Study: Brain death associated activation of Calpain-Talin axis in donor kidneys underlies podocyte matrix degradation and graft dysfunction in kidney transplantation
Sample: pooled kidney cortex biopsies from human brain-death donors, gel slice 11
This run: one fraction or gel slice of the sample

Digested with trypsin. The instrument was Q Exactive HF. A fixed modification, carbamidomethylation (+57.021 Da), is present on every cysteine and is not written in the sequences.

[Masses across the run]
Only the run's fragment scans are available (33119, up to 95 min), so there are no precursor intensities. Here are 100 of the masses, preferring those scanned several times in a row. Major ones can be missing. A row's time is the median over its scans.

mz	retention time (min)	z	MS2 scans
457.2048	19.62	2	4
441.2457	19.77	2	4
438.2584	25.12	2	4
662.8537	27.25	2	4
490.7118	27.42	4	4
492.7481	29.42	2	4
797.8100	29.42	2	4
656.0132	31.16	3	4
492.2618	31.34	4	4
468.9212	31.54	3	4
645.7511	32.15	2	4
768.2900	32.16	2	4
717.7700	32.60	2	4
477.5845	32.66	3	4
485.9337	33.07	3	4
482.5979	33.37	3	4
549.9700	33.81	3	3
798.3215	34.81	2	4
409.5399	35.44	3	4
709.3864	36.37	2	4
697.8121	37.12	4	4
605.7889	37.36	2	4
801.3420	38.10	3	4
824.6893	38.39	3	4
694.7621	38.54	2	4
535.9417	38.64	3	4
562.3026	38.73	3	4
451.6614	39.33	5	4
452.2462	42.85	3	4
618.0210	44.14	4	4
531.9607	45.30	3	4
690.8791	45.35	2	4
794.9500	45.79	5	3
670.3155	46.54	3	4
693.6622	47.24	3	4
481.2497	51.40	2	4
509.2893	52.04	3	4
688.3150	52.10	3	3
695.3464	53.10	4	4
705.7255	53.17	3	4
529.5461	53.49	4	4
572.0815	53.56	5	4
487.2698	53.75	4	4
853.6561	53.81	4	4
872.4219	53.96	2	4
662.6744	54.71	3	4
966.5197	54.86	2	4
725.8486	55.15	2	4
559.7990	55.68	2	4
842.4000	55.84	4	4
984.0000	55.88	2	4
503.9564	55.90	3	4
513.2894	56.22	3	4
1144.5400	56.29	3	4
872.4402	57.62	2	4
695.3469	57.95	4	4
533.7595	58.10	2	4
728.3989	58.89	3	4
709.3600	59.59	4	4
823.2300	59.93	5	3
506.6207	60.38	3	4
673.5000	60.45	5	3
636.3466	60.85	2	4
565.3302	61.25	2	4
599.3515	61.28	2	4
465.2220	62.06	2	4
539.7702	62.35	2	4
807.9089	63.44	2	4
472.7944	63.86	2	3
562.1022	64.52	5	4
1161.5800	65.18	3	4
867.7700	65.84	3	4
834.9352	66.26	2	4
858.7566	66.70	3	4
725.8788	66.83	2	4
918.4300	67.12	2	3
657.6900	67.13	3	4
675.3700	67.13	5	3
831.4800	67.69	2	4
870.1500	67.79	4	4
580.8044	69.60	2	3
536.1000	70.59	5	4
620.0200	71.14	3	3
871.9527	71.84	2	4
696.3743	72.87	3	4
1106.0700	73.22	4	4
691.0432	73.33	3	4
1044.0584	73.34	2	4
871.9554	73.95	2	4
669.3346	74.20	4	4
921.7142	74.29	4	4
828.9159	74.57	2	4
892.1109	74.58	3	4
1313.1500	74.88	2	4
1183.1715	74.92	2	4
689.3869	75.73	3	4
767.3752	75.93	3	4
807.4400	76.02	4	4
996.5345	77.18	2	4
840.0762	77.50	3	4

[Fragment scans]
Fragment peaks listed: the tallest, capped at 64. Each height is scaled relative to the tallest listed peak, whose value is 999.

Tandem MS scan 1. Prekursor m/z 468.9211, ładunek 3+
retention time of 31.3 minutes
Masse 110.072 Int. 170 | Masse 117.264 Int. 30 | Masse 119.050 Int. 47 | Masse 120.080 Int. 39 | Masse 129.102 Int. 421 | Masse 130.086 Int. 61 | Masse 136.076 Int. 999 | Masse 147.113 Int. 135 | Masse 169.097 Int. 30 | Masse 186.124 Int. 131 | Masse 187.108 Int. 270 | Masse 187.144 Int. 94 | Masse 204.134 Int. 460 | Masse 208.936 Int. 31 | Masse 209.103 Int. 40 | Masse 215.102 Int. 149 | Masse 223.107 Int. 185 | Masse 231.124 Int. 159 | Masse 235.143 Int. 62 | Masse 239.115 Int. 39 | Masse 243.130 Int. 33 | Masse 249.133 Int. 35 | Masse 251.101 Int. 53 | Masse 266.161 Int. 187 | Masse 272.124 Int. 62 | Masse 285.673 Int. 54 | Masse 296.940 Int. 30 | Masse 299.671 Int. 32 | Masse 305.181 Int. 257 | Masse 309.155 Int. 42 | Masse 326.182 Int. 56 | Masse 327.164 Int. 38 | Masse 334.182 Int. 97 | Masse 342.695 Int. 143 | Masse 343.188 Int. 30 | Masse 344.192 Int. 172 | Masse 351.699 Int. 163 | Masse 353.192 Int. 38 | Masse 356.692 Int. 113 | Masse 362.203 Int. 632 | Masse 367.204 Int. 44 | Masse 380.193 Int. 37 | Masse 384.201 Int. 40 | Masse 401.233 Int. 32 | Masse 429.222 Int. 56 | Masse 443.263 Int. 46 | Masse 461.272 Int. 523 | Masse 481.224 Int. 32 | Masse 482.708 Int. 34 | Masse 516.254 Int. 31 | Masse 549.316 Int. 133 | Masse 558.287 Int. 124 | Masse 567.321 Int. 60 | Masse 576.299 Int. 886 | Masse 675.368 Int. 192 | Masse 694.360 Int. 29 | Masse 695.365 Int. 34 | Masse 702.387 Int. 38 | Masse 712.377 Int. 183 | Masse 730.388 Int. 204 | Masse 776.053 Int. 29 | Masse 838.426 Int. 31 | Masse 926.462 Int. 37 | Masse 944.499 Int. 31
Identified fragments:
* 147.113 = y1
* 204.134 = y2
* 305.181 = y3
* 362.203 = y4
* 461.272 = y5
* 576.299 = y6
* 675.368 = y7
* 838.426 = y8
* 266.161 = b2
* 367.204 = b3
* 567.321 = b5
* 730.388 = b6
* 129.102 = y1-H2O
* 130.086 = y1-NH3
* 186.124 = y2-H2O
* 187.108 = y2-NH3
* 344.192 = y4-H2O
* 443.263 = y5-H2O
* 558.287 = y6-H2O
* 249.133 = b2-NH3
* 549.316 = b5-H2O
* 712.377 = b6-H2O
* 356.692 = b6-H2O++
* 926.462 = b8-H2O
* 215.102 = internal VD
* 223.107 = internal SY-CO
* 239.115 = internal HT
* 251.101 = internal SY
* 272.124 = internal DVG
* 110.072 = imm(H)
* 136.076 = imm(Y)
ID: KHTLSYVDVGTGK, probability 99%

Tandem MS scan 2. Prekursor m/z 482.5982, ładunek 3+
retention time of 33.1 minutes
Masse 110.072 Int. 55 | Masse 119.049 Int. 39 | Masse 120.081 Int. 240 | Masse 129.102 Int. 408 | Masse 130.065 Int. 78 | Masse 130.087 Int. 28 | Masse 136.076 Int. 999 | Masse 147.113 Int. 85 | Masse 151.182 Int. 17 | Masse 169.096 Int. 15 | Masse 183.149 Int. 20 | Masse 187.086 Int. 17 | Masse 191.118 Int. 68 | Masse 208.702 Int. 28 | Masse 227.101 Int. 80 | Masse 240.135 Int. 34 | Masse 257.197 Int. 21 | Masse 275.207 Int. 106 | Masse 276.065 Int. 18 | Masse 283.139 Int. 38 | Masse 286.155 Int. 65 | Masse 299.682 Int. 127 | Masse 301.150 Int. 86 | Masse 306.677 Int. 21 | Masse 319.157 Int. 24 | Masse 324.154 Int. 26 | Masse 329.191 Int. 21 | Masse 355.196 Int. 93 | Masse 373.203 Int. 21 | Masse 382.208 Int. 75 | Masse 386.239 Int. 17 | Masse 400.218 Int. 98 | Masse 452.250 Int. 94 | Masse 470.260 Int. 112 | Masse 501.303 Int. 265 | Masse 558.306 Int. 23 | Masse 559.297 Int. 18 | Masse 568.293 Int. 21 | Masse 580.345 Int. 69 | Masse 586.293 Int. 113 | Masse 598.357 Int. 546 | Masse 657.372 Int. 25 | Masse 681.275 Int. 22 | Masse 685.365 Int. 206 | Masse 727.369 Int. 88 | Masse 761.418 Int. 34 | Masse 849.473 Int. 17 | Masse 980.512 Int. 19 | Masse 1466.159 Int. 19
Identified fragments:
* 147.113 = y1
* 275.207 = y2
* 501.303 = y4
* 598.357 = y5
* 299.682 = y5++
* 761.418 = y6
* 301.150 = b3
* 400.218 = b4
* 586.293 = b5
* 685.365 = b6
* 129.102 = y1-H2O
* 130.087 = y1-NH3
* 257.197 = y2-H2O
* 386.239 = y3-H2O
* 580.345 = y5-H2O
* 283.139 = b3-H2O
* 382.208 = b4-H2O
* 558.306 = a5
* 657.372 = a6
* 227.101 = internal PE
* 286.155 = internal VW
* 324.154 = internal PPE
* 355.196 = internal PEK
* 452.250 = internal PPEK
* 136.076 = imm(Y)
ID: GDKVWVYPPEKK, probability 99%

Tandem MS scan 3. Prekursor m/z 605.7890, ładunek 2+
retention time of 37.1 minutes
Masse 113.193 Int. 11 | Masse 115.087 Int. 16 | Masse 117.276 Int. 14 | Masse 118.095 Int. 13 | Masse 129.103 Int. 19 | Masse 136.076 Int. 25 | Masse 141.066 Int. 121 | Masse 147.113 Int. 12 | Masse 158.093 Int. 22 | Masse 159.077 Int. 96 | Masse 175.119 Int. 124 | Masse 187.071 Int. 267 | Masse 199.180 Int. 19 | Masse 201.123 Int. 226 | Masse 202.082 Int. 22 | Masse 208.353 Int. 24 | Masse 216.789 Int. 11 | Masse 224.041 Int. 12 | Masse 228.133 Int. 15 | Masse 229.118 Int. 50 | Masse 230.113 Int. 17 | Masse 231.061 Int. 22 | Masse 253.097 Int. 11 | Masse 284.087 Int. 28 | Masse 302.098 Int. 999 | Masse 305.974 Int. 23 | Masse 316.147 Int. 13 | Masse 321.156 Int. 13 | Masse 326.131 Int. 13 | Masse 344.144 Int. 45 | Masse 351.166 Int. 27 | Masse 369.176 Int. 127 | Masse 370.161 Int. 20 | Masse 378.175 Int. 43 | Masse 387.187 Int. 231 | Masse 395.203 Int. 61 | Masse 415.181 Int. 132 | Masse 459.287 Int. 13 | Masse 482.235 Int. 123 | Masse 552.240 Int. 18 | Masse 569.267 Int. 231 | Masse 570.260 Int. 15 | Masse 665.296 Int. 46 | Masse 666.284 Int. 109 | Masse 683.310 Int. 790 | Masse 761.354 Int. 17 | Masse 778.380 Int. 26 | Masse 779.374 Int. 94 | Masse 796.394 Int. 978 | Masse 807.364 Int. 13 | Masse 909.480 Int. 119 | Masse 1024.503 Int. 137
Identified fragments:
* 175.119 = y1
* 395.203 = y3
* 482.235 = y4
* 569.267 = y5
* 683.310 = y6
* 796.394 = y7
* 909.480 = y8
* 1024.503 = y9
* 187.071 = b2
* 302.098 = b3
* 415.181 = b4
* 158.093 = y1-NH3
* 321.156 = y2-NH3
* 378.175 = y3-NH3
* 552.240 = y5-NH3
* 665.296 = y6-H2O
* 666.284 = y6-NH3
* 778.380 = y7-H2O
* 779.374 = y7-NH3
* 284.087 = b3-H2O
* 159.077 = a2
* 387.187 = a4
* 201.123 = internal DI-CO
* 202.082 = internal NS
* 228.133 = internal IN
* 229.118 = internal DI
* 231.061 = internal DD
* 344.144 = internal DDI
* 136.076 = imm(Y)
ID: ADDIINSSGYR, probability 99%

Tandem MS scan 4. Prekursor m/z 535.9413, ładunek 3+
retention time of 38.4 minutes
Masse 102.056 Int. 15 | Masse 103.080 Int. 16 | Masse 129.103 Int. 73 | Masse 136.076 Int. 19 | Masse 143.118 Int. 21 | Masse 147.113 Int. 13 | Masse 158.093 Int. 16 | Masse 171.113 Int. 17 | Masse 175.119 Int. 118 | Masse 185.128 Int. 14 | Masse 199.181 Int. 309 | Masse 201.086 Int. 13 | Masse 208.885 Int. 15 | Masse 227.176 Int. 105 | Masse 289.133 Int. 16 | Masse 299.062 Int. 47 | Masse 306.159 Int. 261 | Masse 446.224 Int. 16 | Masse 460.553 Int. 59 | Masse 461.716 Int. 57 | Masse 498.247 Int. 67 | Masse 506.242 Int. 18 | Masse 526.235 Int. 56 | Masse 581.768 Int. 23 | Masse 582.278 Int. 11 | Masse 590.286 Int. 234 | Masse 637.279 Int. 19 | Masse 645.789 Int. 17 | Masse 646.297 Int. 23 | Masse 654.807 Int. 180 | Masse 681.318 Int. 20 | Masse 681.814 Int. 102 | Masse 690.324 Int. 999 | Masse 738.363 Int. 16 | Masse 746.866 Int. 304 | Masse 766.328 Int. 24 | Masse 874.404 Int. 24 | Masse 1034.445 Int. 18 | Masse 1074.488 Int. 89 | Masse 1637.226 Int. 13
Identified fragments:
* 175.119 = y1
* 306.159 = y2
* 506.242 = y4
* 637.279 = y5
* 766.328 = y6
* 461.716 = y7++
* 526.235 = y8++
* 590.286 = y9++
* 654.807 = y10++
* 690.324 = y11++
* 460.553 = y11+++
* 746.866 = y12++
* 498.247 = y12+++
* 227.176 = b2
* 158.093 = y1-NH3
* 289.133 = y2-NH3
* 1034.445 = y8-NH3
* 581.768 = y9-NH3++
* 646.297 = y10-NH3++
* 681.318 = y11-H2O++
* 681.814 = y11-NH3++
* 738.363 = y12-NH3++
* 199.181 = a2
* 185.128 = internal LA
* 201.086 = internal AE
* 102.056 = imm(E)
ID: LLAEKEREMAEMR, probability 99%

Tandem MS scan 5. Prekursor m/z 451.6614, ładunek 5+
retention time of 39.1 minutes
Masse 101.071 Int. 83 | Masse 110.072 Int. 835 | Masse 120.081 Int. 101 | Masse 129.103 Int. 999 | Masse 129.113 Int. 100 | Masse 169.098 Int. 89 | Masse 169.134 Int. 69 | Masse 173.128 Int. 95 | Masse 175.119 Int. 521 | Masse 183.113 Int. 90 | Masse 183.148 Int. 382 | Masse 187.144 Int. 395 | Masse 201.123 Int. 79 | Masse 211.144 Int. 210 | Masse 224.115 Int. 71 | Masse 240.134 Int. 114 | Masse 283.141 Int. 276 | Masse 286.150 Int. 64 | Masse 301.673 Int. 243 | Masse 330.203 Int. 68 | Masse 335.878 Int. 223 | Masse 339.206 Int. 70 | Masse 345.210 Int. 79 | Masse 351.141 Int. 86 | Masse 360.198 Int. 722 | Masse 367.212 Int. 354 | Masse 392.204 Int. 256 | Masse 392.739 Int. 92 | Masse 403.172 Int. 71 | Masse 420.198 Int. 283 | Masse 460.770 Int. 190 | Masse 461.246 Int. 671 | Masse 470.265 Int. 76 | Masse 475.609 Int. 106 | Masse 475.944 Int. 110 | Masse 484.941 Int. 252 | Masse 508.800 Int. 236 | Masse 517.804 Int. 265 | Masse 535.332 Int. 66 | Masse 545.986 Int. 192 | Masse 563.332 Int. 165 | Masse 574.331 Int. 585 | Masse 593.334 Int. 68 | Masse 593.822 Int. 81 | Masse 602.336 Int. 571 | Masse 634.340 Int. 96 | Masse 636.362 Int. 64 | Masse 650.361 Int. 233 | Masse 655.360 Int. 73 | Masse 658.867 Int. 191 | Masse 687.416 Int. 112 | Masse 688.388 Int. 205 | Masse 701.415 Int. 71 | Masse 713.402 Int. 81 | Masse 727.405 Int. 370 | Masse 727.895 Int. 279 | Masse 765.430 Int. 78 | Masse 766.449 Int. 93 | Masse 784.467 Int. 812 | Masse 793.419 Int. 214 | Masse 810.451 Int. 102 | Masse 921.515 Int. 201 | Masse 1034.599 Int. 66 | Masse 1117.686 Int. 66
Identified fragments:
* 175.119 = y1
* 360.198 = y3
* 461.246 = y4
* 574.331 = y5
* 687.416 = y6
* 784.467 = y7
* 392.739 = y7++
* 921.515 = y8
* 602.336 = y11++
* 658.867 = y12++
* 810.451 = b7
* 286.150 = y2-NH3
* 766.449 = y7-H2O
* 593.334 = y11-H2O++
* 593.822 = y11-NH3++
* 650.361 = y12-NH3++
* 367.212 = b3-NH3
* 563.332 = b5-NH3
* 793.419 = b7-NH3
* 460.770 = b8-H2O++
* 1034.599 = b9-NH3
* 517.804 = b9-NH3++
* 727.405 = b13-NH3++
* 101.071 = a1
* 169.098 = internal PA
* 173.128 = internal VT-CO
* 183.113 = internal VT-H2O
* 183.148 = internal LP-CO
* 201.123 = internal VT
* 211.144 = internal LP
* 283.141 = internal PAN
* 420.198 = internal PANH
* 110.072 = imm(H)
* 129.113 = imm(R)
ID: QVRPVTEKLPANHPLLTGQR, probability 99%

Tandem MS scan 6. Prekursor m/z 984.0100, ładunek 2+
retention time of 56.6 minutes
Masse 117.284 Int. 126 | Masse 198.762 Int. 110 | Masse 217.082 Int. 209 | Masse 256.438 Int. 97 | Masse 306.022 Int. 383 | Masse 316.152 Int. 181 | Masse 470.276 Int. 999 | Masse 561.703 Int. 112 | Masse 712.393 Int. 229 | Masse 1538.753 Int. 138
Identified fragments:
* 470.276 = y4
* 712.393 = y6
* 1538.753 = y14
* 217.082 = b2
* 316.152 = b3
ID: SEVIGDGNQIEIEIPPTR, probability 90%

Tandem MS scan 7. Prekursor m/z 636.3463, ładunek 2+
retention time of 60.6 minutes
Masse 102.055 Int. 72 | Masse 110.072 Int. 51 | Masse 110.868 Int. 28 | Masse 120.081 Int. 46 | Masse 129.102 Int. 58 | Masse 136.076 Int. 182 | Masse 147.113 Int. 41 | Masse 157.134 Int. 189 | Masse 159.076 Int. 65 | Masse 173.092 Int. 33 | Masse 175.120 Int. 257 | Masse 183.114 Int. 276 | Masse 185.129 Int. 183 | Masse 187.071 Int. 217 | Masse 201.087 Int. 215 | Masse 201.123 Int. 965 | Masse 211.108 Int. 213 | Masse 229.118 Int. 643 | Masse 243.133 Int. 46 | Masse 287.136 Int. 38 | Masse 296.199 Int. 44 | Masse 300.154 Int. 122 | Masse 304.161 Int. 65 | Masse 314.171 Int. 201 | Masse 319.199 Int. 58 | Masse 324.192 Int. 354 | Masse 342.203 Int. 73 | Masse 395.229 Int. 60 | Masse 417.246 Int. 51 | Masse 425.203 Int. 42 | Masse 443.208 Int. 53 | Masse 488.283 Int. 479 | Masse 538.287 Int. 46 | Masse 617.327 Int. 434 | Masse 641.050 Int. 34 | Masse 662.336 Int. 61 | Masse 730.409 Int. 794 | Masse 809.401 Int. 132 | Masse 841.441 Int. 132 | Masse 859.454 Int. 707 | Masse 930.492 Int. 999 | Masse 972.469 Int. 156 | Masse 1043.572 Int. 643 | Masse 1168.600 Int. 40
Identified fragments:
* 175.120 = y1
* 304.161 = y2
* 417.246 = y3
* 488.283 = y4
* 617.327 = y5
* 730.409 = y6
* 859.454 = y7
* 930.492 = y8
* 1043.572 = y9
* 229.118 = b2
* 342.203 = b3
* 287.136 = y2-NH3
* 841.441 = y7-H2O
* 211.108 = b2-H2O
* 324.192 = b3-H2O
* 395.229 = b4-H2O
* 102.055 = a1
* 201.123 = a2
* 157.134 = internal LA-CO
* 173.092 = internal AE-CO
* 185.129 = internal LA
* 201.087 = internal AE
* 243.133 = internal EL
* 314.171 = internal LAE
ID: EVLAELEALER, probability 99%

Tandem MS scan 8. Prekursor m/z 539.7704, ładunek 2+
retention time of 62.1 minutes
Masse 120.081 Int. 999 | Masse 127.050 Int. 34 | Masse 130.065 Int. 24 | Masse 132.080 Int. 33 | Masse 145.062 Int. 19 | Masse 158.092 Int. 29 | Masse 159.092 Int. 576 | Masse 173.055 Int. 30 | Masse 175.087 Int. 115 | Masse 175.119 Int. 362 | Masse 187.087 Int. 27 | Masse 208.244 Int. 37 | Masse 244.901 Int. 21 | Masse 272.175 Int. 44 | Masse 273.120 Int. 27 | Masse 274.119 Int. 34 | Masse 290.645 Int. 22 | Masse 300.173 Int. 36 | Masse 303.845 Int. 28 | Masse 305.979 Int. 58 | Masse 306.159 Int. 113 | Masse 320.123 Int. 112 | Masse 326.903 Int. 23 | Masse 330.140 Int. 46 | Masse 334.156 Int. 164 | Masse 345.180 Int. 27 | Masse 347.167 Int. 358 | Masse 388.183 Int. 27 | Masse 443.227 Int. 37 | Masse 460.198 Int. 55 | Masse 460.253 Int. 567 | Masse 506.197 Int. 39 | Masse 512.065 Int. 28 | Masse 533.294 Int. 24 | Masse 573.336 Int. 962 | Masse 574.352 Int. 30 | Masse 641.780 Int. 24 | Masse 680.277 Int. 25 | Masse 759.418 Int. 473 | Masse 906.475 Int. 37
Identified fragments:
* 175.119 = y1
* 347.167 = y3
* 460.253 = y4
* 573.336 = y5
* 759.418 = y6
* 906.475 = y7
* 173.055 = b2
* 320.123 = b3
* 506.197 = b4
* 158.092 = y1-NH3
* 273.120 = y2-NH3
* 330.140 = y3-NH3
* 443.227 = y4-NH3
* 145.062 = a2
* 272.175 = internal WL-CO
* 300.173 = internal WL
* 306.159 = internal FW-CO
* 334.156 = internal FW
* 120.081 = imm(F)
* 159.092 = imm(W)
ID: GDFWLLGDR, probability 99%

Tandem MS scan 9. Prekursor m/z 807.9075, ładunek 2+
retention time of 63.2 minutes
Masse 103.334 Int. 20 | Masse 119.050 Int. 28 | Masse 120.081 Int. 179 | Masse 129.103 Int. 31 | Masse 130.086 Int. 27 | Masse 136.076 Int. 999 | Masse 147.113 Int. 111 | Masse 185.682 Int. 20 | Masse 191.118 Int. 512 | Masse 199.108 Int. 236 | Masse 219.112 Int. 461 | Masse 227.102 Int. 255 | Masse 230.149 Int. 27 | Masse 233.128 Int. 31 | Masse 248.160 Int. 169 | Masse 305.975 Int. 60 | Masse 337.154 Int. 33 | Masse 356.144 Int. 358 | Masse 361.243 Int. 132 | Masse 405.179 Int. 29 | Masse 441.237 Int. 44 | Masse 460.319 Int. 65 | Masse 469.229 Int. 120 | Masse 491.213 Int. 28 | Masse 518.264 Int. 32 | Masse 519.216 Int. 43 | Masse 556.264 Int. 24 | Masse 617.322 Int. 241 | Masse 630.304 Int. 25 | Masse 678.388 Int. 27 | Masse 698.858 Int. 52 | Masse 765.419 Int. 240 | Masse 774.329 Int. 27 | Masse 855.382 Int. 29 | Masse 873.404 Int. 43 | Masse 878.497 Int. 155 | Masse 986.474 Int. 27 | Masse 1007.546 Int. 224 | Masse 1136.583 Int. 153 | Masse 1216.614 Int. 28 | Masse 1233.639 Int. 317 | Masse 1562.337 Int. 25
Identified fragments:
* 147.113 = y1
* 248.160 = y2
* 361.243 = y3
* 460.319 = y4
* 678.388 = y6
* 765.419 = y7
* 878.497 = y8
* 1007.546 = y9
* 1136.583 = y10
* 1233.639 = y11
* 617.322 = y11++
* 698.858 = y12++
* 219.112 = b2
* 129.103 = y1-H2O
* 130.086 = y1-NH3
* 230.149 = y2-H2O
* 1216.614 = y11-NH3
* 191.118 = a2
* 199.108 = internal PE-CO
* 227.102 = internal PE
* 356.144 = internal PEE
* 405.179 = internal SSMV
* 469.229 = internal PEEI
* 556.264 = internal PEEIS
* 120.081 = imm(F)
* 136.076 = imm(Y)
ID: AFYPEEISSMVLTK, probability 99%

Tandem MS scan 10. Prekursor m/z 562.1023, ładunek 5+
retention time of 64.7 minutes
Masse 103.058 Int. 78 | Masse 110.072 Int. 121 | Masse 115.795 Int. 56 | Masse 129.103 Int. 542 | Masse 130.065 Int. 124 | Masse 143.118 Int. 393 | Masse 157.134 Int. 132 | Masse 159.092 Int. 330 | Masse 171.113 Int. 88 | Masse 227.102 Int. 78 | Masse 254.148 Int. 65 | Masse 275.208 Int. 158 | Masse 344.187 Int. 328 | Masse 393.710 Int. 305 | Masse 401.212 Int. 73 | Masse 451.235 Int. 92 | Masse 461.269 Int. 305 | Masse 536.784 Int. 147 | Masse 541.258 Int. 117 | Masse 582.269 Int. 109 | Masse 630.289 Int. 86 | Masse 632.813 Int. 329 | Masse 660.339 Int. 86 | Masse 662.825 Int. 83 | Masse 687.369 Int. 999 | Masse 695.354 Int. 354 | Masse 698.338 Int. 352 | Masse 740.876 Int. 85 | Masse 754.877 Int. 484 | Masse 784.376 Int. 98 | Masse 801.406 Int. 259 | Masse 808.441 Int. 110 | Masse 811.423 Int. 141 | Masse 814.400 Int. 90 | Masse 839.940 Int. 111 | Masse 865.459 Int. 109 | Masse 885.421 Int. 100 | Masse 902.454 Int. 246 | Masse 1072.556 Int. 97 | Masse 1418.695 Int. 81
Identified fragments:
* 275.208 = y2
* 461.269 = y4
* 687.369 = y6
* 344.187 = y6++
* 801.406 = y7
* 401.212 = y7++
* 902.454 = y8
* 1072.556 = y10
* 536.784 = y10++
* 814.400 = b7
* 632.813 = b11++
* 698.338 = b12++
* 754.877 = b13++
* 811.423 = b14++
* 129.103 = y1-H2O
* 784.376 = y7-NH3
* 885.421 = y8-NH3
* 157.134 = a2
* 143.118 = internal LG-CO
* 171.113 = internal LG
* 227.102 = internal PE
* 541.258 = internal PEGEK
* 110.072 = imm(H)
* 159.092 = imm(W)
ID: LAKEEGWLAEHMLILGITNPEGEKK, probability 90%

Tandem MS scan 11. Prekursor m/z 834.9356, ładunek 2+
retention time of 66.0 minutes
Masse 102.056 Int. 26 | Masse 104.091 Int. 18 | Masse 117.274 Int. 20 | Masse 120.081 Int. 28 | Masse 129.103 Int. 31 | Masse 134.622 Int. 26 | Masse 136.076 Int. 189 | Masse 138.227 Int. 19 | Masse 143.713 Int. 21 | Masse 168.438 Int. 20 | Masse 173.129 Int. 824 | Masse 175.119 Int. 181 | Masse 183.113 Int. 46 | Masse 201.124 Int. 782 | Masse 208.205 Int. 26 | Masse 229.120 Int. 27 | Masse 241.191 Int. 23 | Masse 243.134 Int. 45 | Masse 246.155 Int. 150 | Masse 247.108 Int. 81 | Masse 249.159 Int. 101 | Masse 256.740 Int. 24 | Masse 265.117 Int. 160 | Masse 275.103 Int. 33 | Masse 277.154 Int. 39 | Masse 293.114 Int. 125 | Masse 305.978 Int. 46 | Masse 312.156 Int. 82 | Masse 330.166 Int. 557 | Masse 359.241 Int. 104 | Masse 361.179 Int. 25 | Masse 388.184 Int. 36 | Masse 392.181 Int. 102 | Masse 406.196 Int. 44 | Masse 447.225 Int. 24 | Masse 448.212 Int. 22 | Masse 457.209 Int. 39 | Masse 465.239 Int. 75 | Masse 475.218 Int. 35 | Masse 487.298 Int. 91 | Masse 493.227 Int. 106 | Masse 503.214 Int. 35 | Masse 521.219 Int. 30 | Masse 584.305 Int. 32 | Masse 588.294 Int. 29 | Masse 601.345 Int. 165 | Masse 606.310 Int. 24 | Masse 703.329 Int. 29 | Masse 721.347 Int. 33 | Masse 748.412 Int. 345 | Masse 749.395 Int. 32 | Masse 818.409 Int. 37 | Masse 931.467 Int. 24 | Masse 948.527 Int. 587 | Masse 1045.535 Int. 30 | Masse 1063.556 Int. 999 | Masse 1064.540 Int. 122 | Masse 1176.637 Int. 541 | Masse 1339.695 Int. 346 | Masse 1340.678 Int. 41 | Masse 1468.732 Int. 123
Identified fragments:
* 175.119 = y1
* 246.155 = y2
* 359.241 = y3
* 487.298 = y4
* 601.345 = y5
* 748.412 = y6
* 948.527 = y8
* 1063.556 = y9
* 1176.637 = y10
* 1339.695 = y11
* 1468.732 = y12
* 201.124 = b2
* 330.166 = b3
* 493.227 = b4
* 606.310 = b5
* 721.347 = b6
* 818.409 = y7-NH3
* 1045.535 = y9-H2O
* 183.113 = b2-H2O
* 312.156 = b3-H2O
* 475.218 = b4-H2O
* 588.294 = b5-H2O
* 703.329 = b6-H2O
* 173.129 = a2
* 229.120 = internal LD
* 243.134 = internal LE
* 249.159 = internal YL-CO
* 265.117 = internal EY-CO
* 275.103 = internal EY-H2O
* 277.154 = internal YL
* 293.114 = internal EY
* 388.184 = internal LEY-H2O
* 392.181 = internal YLD
* 406.196 = internal LEY
* 102.056 = imm(E)
* 120.081 = imm(F)
* 136.076 = imm(Y)
ID: SLEYLDLSFNQIAR, probability 99%

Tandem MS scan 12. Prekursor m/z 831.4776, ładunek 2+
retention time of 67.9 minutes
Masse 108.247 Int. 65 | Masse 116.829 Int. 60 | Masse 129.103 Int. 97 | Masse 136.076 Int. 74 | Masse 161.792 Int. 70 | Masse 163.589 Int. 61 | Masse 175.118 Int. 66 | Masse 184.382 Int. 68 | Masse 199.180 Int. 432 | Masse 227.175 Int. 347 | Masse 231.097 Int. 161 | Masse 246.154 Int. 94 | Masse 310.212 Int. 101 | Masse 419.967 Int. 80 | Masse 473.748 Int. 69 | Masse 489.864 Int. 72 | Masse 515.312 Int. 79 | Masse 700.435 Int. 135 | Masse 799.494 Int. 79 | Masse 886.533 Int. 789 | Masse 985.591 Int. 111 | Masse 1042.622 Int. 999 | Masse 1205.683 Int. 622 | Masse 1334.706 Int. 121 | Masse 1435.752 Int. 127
Identified fragments:
* 175.118 = y1
* 246.154 = y2
* 700.435 = y6
* 799.494 = y7
* 886.533 = y8
* 985.591 = y9
* 1042.622 = y10
* 1205.683 = y11
* 1334.706 = y12
* 1435.752 = y13
* 227.175 = b2
* 310.212 = b3-H2O
* 199.180 = a2
* 231.097 = internal TE
* 136.076 = imm(Y)
ID: LLTEYGVSVLVLEAR, probability 99%

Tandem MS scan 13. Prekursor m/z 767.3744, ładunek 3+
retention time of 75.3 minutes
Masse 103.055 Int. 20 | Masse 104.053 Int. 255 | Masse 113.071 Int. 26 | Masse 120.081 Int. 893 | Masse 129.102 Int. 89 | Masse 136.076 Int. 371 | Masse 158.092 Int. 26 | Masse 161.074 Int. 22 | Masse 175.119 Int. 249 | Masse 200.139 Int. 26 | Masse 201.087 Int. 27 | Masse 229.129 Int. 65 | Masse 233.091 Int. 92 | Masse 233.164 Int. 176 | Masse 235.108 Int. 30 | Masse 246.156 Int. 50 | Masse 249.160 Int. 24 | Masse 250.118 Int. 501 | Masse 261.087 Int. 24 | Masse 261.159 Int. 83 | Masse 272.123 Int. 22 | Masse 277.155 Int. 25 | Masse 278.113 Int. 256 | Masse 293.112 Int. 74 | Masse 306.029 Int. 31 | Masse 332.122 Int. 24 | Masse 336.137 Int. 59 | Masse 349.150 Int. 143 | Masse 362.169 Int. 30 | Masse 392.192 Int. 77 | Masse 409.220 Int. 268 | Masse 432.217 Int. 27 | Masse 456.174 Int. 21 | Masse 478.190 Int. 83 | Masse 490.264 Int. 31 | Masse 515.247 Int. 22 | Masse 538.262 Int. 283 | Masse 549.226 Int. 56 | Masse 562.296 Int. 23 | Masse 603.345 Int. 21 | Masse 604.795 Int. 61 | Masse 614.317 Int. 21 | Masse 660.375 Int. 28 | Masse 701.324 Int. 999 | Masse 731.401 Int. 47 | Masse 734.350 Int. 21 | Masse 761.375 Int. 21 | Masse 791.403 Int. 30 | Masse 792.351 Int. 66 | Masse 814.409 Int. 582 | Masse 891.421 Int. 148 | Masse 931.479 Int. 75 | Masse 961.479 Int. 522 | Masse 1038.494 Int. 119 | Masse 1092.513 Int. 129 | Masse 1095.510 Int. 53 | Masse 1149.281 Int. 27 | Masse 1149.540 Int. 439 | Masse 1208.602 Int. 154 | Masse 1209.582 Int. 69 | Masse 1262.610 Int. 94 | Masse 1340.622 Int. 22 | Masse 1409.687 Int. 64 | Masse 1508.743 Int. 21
Identified fragments:
* 175.119 = y1
* 246.156 = y2
* 409.220 = y3
* 538.262 = y4
* 701.324 = y5
* 814.409 = y6
* 961.479 = y7
* 1092.513 = y8
* 1149.540 = y9
* 1262.610 = y10
* 1409.687 = y11
* 1508.743 = y12
* 278.113 = b2
* 349.150 = b3
* 478.190 = b4
* 549.226 = b5
* 792.351 = b7
* 891.421 = b8
* 1038.494 = b9
* 1208.602 = b11
* 604.795 = b11++
* 158.092 = y1-NH3
* 229.129 = y2-NH3
* 392.192 = y3-NH3
* 261.087 = b2-NH3
* 332.122 = b3-NH3
* 791.403 = b14-H2O++
* 250.118 = a2
* 761.375 = p-H2O+++
* 200.139 = internal AK
* 201.087 = internal AE
* 233.164 = internal FL-CO
* 235.108 = internal YA
* 249.160 = internal LY-CO
* 261.159 = internal FL
* 272.123 = internal AEA
* 277.155 = internal LY
* 293.112 = internal YE
* 336.137 = internal GMF
* 362.169 = internal DVF
* 456.174 = internal YEY
* 490.264 = internal KDVF
* 104.053 = imm(M)
* 120.081 = imm(F)
* 136.076 = imm(Y)
ID: NYAEAKDVFLGMFLYEYAR, probability 99%

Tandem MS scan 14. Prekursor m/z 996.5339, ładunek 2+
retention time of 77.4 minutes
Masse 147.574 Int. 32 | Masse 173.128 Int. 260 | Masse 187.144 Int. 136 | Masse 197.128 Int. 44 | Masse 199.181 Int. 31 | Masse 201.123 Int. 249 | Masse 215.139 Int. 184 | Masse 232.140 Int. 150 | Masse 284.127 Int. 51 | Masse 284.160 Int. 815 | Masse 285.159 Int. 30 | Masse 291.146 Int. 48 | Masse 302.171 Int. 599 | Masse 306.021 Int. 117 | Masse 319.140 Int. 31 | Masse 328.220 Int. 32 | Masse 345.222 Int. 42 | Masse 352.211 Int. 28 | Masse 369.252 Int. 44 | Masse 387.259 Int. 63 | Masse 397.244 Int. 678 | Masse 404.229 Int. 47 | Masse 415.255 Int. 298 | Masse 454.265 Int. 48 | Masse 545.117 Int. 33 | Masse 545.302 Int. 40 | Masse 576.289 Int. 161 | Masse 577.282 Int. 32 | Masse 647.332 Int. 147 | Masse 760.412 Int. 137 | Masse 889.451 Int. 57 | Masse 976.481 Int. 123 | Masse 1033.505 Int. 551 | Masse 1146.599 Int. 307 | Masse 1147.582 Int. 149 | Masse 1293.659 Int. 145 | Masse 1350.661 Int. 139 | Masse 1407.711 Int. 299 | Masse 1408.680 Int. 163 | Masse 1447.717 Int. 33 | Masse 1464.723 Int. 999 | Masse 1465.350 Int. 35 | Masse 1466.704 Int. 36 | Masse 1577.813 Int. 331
Identified fragments:
* 232.140 = y2
* 345.222 = y3
* 576.289 = y5
* 647.332 = y6
* 760.412 = y7
* 889.451 = y8
* 976.481 = y9
* 1033.505 = y10
* 1146.599 = y11
* 1293.659 = y12
* 1350.661 = y13
* 1407.711 = y14
* 1464.723 = y15
* 1577.813 = y16
* 201.123 = b2
* 302.171 = b3
* 415.255 = b4
* 1447.717 = y15-NH3
* 284.160 = b3-H2O
* 397.244 = b4-H2O
* 173.128 = a2
* 387.259 = a4
* 187.144 = internal IT-CO
* 197.128 = internal IT-H2O
* 215.139 = internal IT
* 319.140 = internal GGGF
* 328.220 = internal ITI
ID: SITIIGGGFLGSELACALGR, probability 99%

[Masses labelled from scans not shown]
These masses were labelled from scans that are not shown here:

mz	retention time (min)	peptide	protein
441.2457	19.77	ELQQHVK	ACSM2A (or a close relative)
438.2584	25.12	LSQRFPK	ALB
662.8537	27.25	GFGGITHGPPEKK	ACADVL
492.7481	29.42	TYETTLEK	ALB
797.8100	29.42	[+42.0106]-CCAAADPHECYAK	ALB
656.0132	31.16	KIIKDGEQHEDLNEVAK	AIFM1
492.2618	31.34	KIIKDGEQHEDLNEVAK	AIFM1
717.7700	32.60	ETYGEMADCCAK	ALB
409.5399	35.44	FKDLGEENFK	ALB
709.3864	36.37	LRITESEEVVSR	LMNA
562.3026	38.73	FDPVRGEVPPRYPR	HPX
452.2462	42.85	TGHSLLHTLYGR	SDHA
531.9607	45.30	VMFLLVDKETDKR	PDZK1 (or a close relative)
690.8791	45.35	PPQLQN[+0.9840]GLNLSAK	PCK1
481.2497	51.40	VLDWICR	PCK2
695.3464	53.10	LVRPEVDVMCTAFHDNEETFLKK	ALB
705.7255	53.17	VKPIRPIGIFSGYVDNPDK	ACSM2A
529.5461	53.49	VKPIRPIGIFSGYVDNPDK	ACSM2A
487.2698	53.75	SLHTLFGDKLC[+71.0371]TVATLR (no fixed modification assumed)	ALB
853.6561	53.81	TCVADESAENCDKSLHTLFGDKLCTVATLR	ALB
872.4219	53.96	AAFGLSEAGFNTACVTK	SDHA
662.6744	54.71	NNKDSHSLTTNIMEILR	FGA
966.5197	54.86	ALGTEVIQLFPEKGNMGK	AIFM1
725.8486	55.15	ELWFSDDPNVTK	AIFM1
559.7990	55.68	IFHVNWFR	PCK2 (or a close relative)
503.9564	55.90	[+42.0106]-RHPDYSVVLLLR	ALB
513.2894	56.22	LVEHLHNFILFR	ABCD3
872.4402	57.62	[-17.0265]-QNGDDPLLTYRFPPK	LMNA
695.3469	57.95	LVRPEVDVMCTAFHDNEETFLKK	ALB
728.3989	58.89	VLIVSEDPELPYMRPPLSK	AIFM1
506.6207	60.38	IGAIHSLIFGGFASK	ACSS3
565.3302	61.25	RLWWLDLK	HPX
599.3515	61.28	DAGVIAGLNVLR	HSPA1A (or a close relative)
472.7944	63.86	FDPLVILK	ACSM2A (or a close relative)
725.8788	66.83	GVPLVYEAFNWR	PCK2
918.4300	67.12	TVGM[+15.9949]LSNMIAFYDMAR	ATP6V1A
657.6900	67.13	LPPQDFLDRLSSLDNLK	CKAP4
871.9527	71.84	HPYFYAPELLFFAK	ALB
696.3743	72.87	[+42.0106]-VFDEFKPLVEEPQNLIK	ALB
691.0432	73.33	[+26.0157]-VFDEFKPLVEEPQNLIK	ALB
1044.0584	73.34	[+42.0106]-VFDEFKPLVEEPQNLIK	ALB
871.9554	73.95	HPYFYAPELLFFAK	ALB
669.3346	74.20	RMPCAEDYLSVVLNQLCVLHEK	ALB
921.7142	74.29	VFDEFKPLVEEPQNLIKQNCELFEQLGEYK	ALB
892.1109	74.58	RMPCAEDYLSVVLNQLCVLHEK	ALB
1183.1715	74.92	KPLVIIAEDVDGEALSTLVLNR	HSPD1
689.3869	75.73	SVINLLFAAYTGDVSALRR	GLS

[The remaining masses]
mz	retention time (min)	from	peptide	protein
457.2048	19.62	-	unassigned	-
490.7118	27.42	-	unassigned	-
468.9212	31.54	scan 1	KHTLSYVDVGTGK	SDHA
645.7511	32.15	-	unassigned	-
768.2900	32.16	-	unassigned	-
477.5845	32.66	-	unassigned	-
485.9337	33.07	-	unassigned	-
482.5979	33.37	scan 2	GDKVWVYPPEKK	HPX
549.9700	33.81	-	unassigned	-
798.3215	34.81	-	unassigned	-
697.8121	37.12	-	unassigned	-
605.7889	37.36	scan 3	ADDIINSSGYR	ACSM2B
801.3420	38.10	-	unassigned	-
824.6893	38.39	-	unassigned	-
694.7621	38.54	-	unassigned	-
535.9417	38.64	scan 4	LLAEKEREMAEMR	LMNA
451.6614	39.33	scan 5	QVRPVTEKLPANHPLLTGQR	ATP6V1A
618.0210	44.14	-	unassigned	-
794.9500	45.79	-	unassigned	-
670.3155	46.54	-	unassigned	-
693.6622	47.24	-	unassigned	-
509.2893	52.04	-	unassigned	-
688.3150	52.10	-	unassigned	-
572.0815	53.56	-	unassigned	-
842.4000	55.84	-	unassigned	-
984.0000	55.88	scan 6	SEVIGDGNQIEIEIPPTR	FARSB
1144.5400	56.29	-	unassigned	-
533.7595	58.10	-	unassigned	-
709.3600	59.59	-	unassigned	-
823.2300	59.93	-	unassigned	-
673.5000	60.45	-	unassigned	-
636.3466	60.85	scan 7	EVLAELEALER	PCK2
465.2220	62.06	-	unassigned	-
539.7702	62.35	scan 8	GDFWLLGDR	ACSM2A (or a close relative)
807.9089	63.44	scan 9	AFYPEEISSMVLTK	HSPA1A (or a close relative)
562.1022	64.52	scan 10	LAKEEGWLAEHMLILGITNPEGEKK	PCK1
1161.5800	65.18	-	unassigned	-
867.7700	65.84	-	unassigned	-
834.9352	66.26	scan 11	SLEYLDLSFNQIAR	LUM
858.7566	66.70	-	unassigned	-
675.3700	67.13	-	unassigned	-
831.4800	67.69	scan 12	LLTEYGVSVLVLEAR	MAOA
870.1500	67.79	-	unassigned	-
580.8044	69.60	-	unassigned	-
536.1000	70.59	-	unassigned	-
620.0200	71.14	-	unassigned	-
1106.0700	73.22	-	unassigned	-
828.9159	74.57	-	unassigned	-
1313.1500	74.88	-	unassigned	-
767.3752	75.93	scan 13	NYAEAKDVFLGMFLYEYAR	ALB
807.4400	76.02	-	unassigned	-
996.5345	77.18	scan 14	SITIIGGGFLGSELACALGR	AIFM1
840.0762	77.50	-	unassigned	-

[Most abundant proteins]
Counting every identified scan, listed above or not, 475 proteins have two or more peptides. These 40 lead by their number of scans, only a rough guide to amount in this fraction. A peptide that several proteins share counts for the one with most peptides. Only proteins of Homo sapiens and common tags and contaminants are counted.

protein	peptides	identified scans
Albumin (ALB, P02768)	100	800
Phosphoenolpyruvate carboxykinase [GTP], mitochondrial (PCK2, Q16822)	59	200
Apoptosis-inducing factor 1, mitochondrial (AIFM1, O95831)	51	178
Prelamin-A/C (LMNA, P02545)	76	144
Very long-chain specific acyl-CoA dehydrogenase, mitochondrial (ACADVL, P49748)	53	133
Acyl-coenzyme A synthetase ACSM2A, mitochondrial (ACSM2A, Q08AH3)	42	107
Na(+)/H(+) exchange regulatory cofactor NHE-RF3 (PDZK1, Q5T2W1)	49	100
Heat shock 70 kDa protein 1A (HSPA1A, P0DMV8)	45	97
Succinate dehydrogenase [ubiquinone] flavoprotein subunit, mitochondrial (SDHA, P31040)	36	97
60 kDa heat shock protein, mitochondrial (HSPD1, P10809)	46	95
V-type proton ATPase catalytic subunit A (ATP6V1A, P38606)	40	91
Phosphoenolpyruvate carboxykinase, cytosolic [GTP] (PCK1, P35558)	41	88
Fibrinogen alpha chain (FGA, P02671)	43	85
Transketolase (TKT, P29401)	40	78
Glutaminase kidney isoform, mitochondrial (GLS, O94925)	39	74
Stress-induced-phosphoprotein 1 (STIP1, P31948)	53	69
Lamin-B2 (LMNB2, Q03252)	52	69
Carnitine O-palmitoyltransferase 2, mitochondrial (CPT2, P23786)	40	66
Electron transfer flavoprotein-ubiquinone oxidoreductase, mitochondrial (ETFDH, Q16134)	35	65
Bifunctional purine biosynthesis protein ATIC (ATIC, P31939)	42	57
Carnitine O-acetyltransferase (CRAT, P43155)	32	56
Plastin-3 (PLS3, P13797)	36	55
Leukotriene A-4 hydrolase (LTA4H, P09960)	34	55
Hemopexin (HPX, P02790)	24	53
Dihydropyrimidinase-related protein 2 (DPYSL2, Q16555)	30	52
Pyruvate kinase PKM (PKM, P14618)	37	49
Syntaxin-binding protein 2 (STXBP2, Q15833)	31	48
Heat shock cognate 71 kDa protein (HSPA8, P11142)	32	47
ATP-binding cassette sub-family D member 3 (ABCD3, P28288)	32	44
Dolichyl-diphosphooligosaccharide--protein glycosyltransferase subunit 1 (RPN1, P04843)	32	42
Cytoskeleton-associated protein 4 (CKAP4, Q07065)	31	41
ATPase family AAA domain-containing protein 3A (ATAD3A, Q9NVI7)	34	39
Choline dehydrogenase, mitochondrial (CHDH, Q8NE62)	27	37
Heterogeneous nuclear ribonucleoprotein Q (SYNCRIP, O60506)	26	36
Proline dehydrogenase 1, mitochondrial (PRODH, O43272)	28	35
Prolargin (PRELP, P51888)	17	35
Acyl-CoA synthetase short-chain family member 3, mitochondrial (ACSS3, Q9H6R3)	28	34
EH domain-containing protein 2 (EHD2, Q9NZN4)	27	34
EH domain-containing protein 4 (EHD4, Q9H223)	27	34
Complement C3 (C3, P01024)	27	33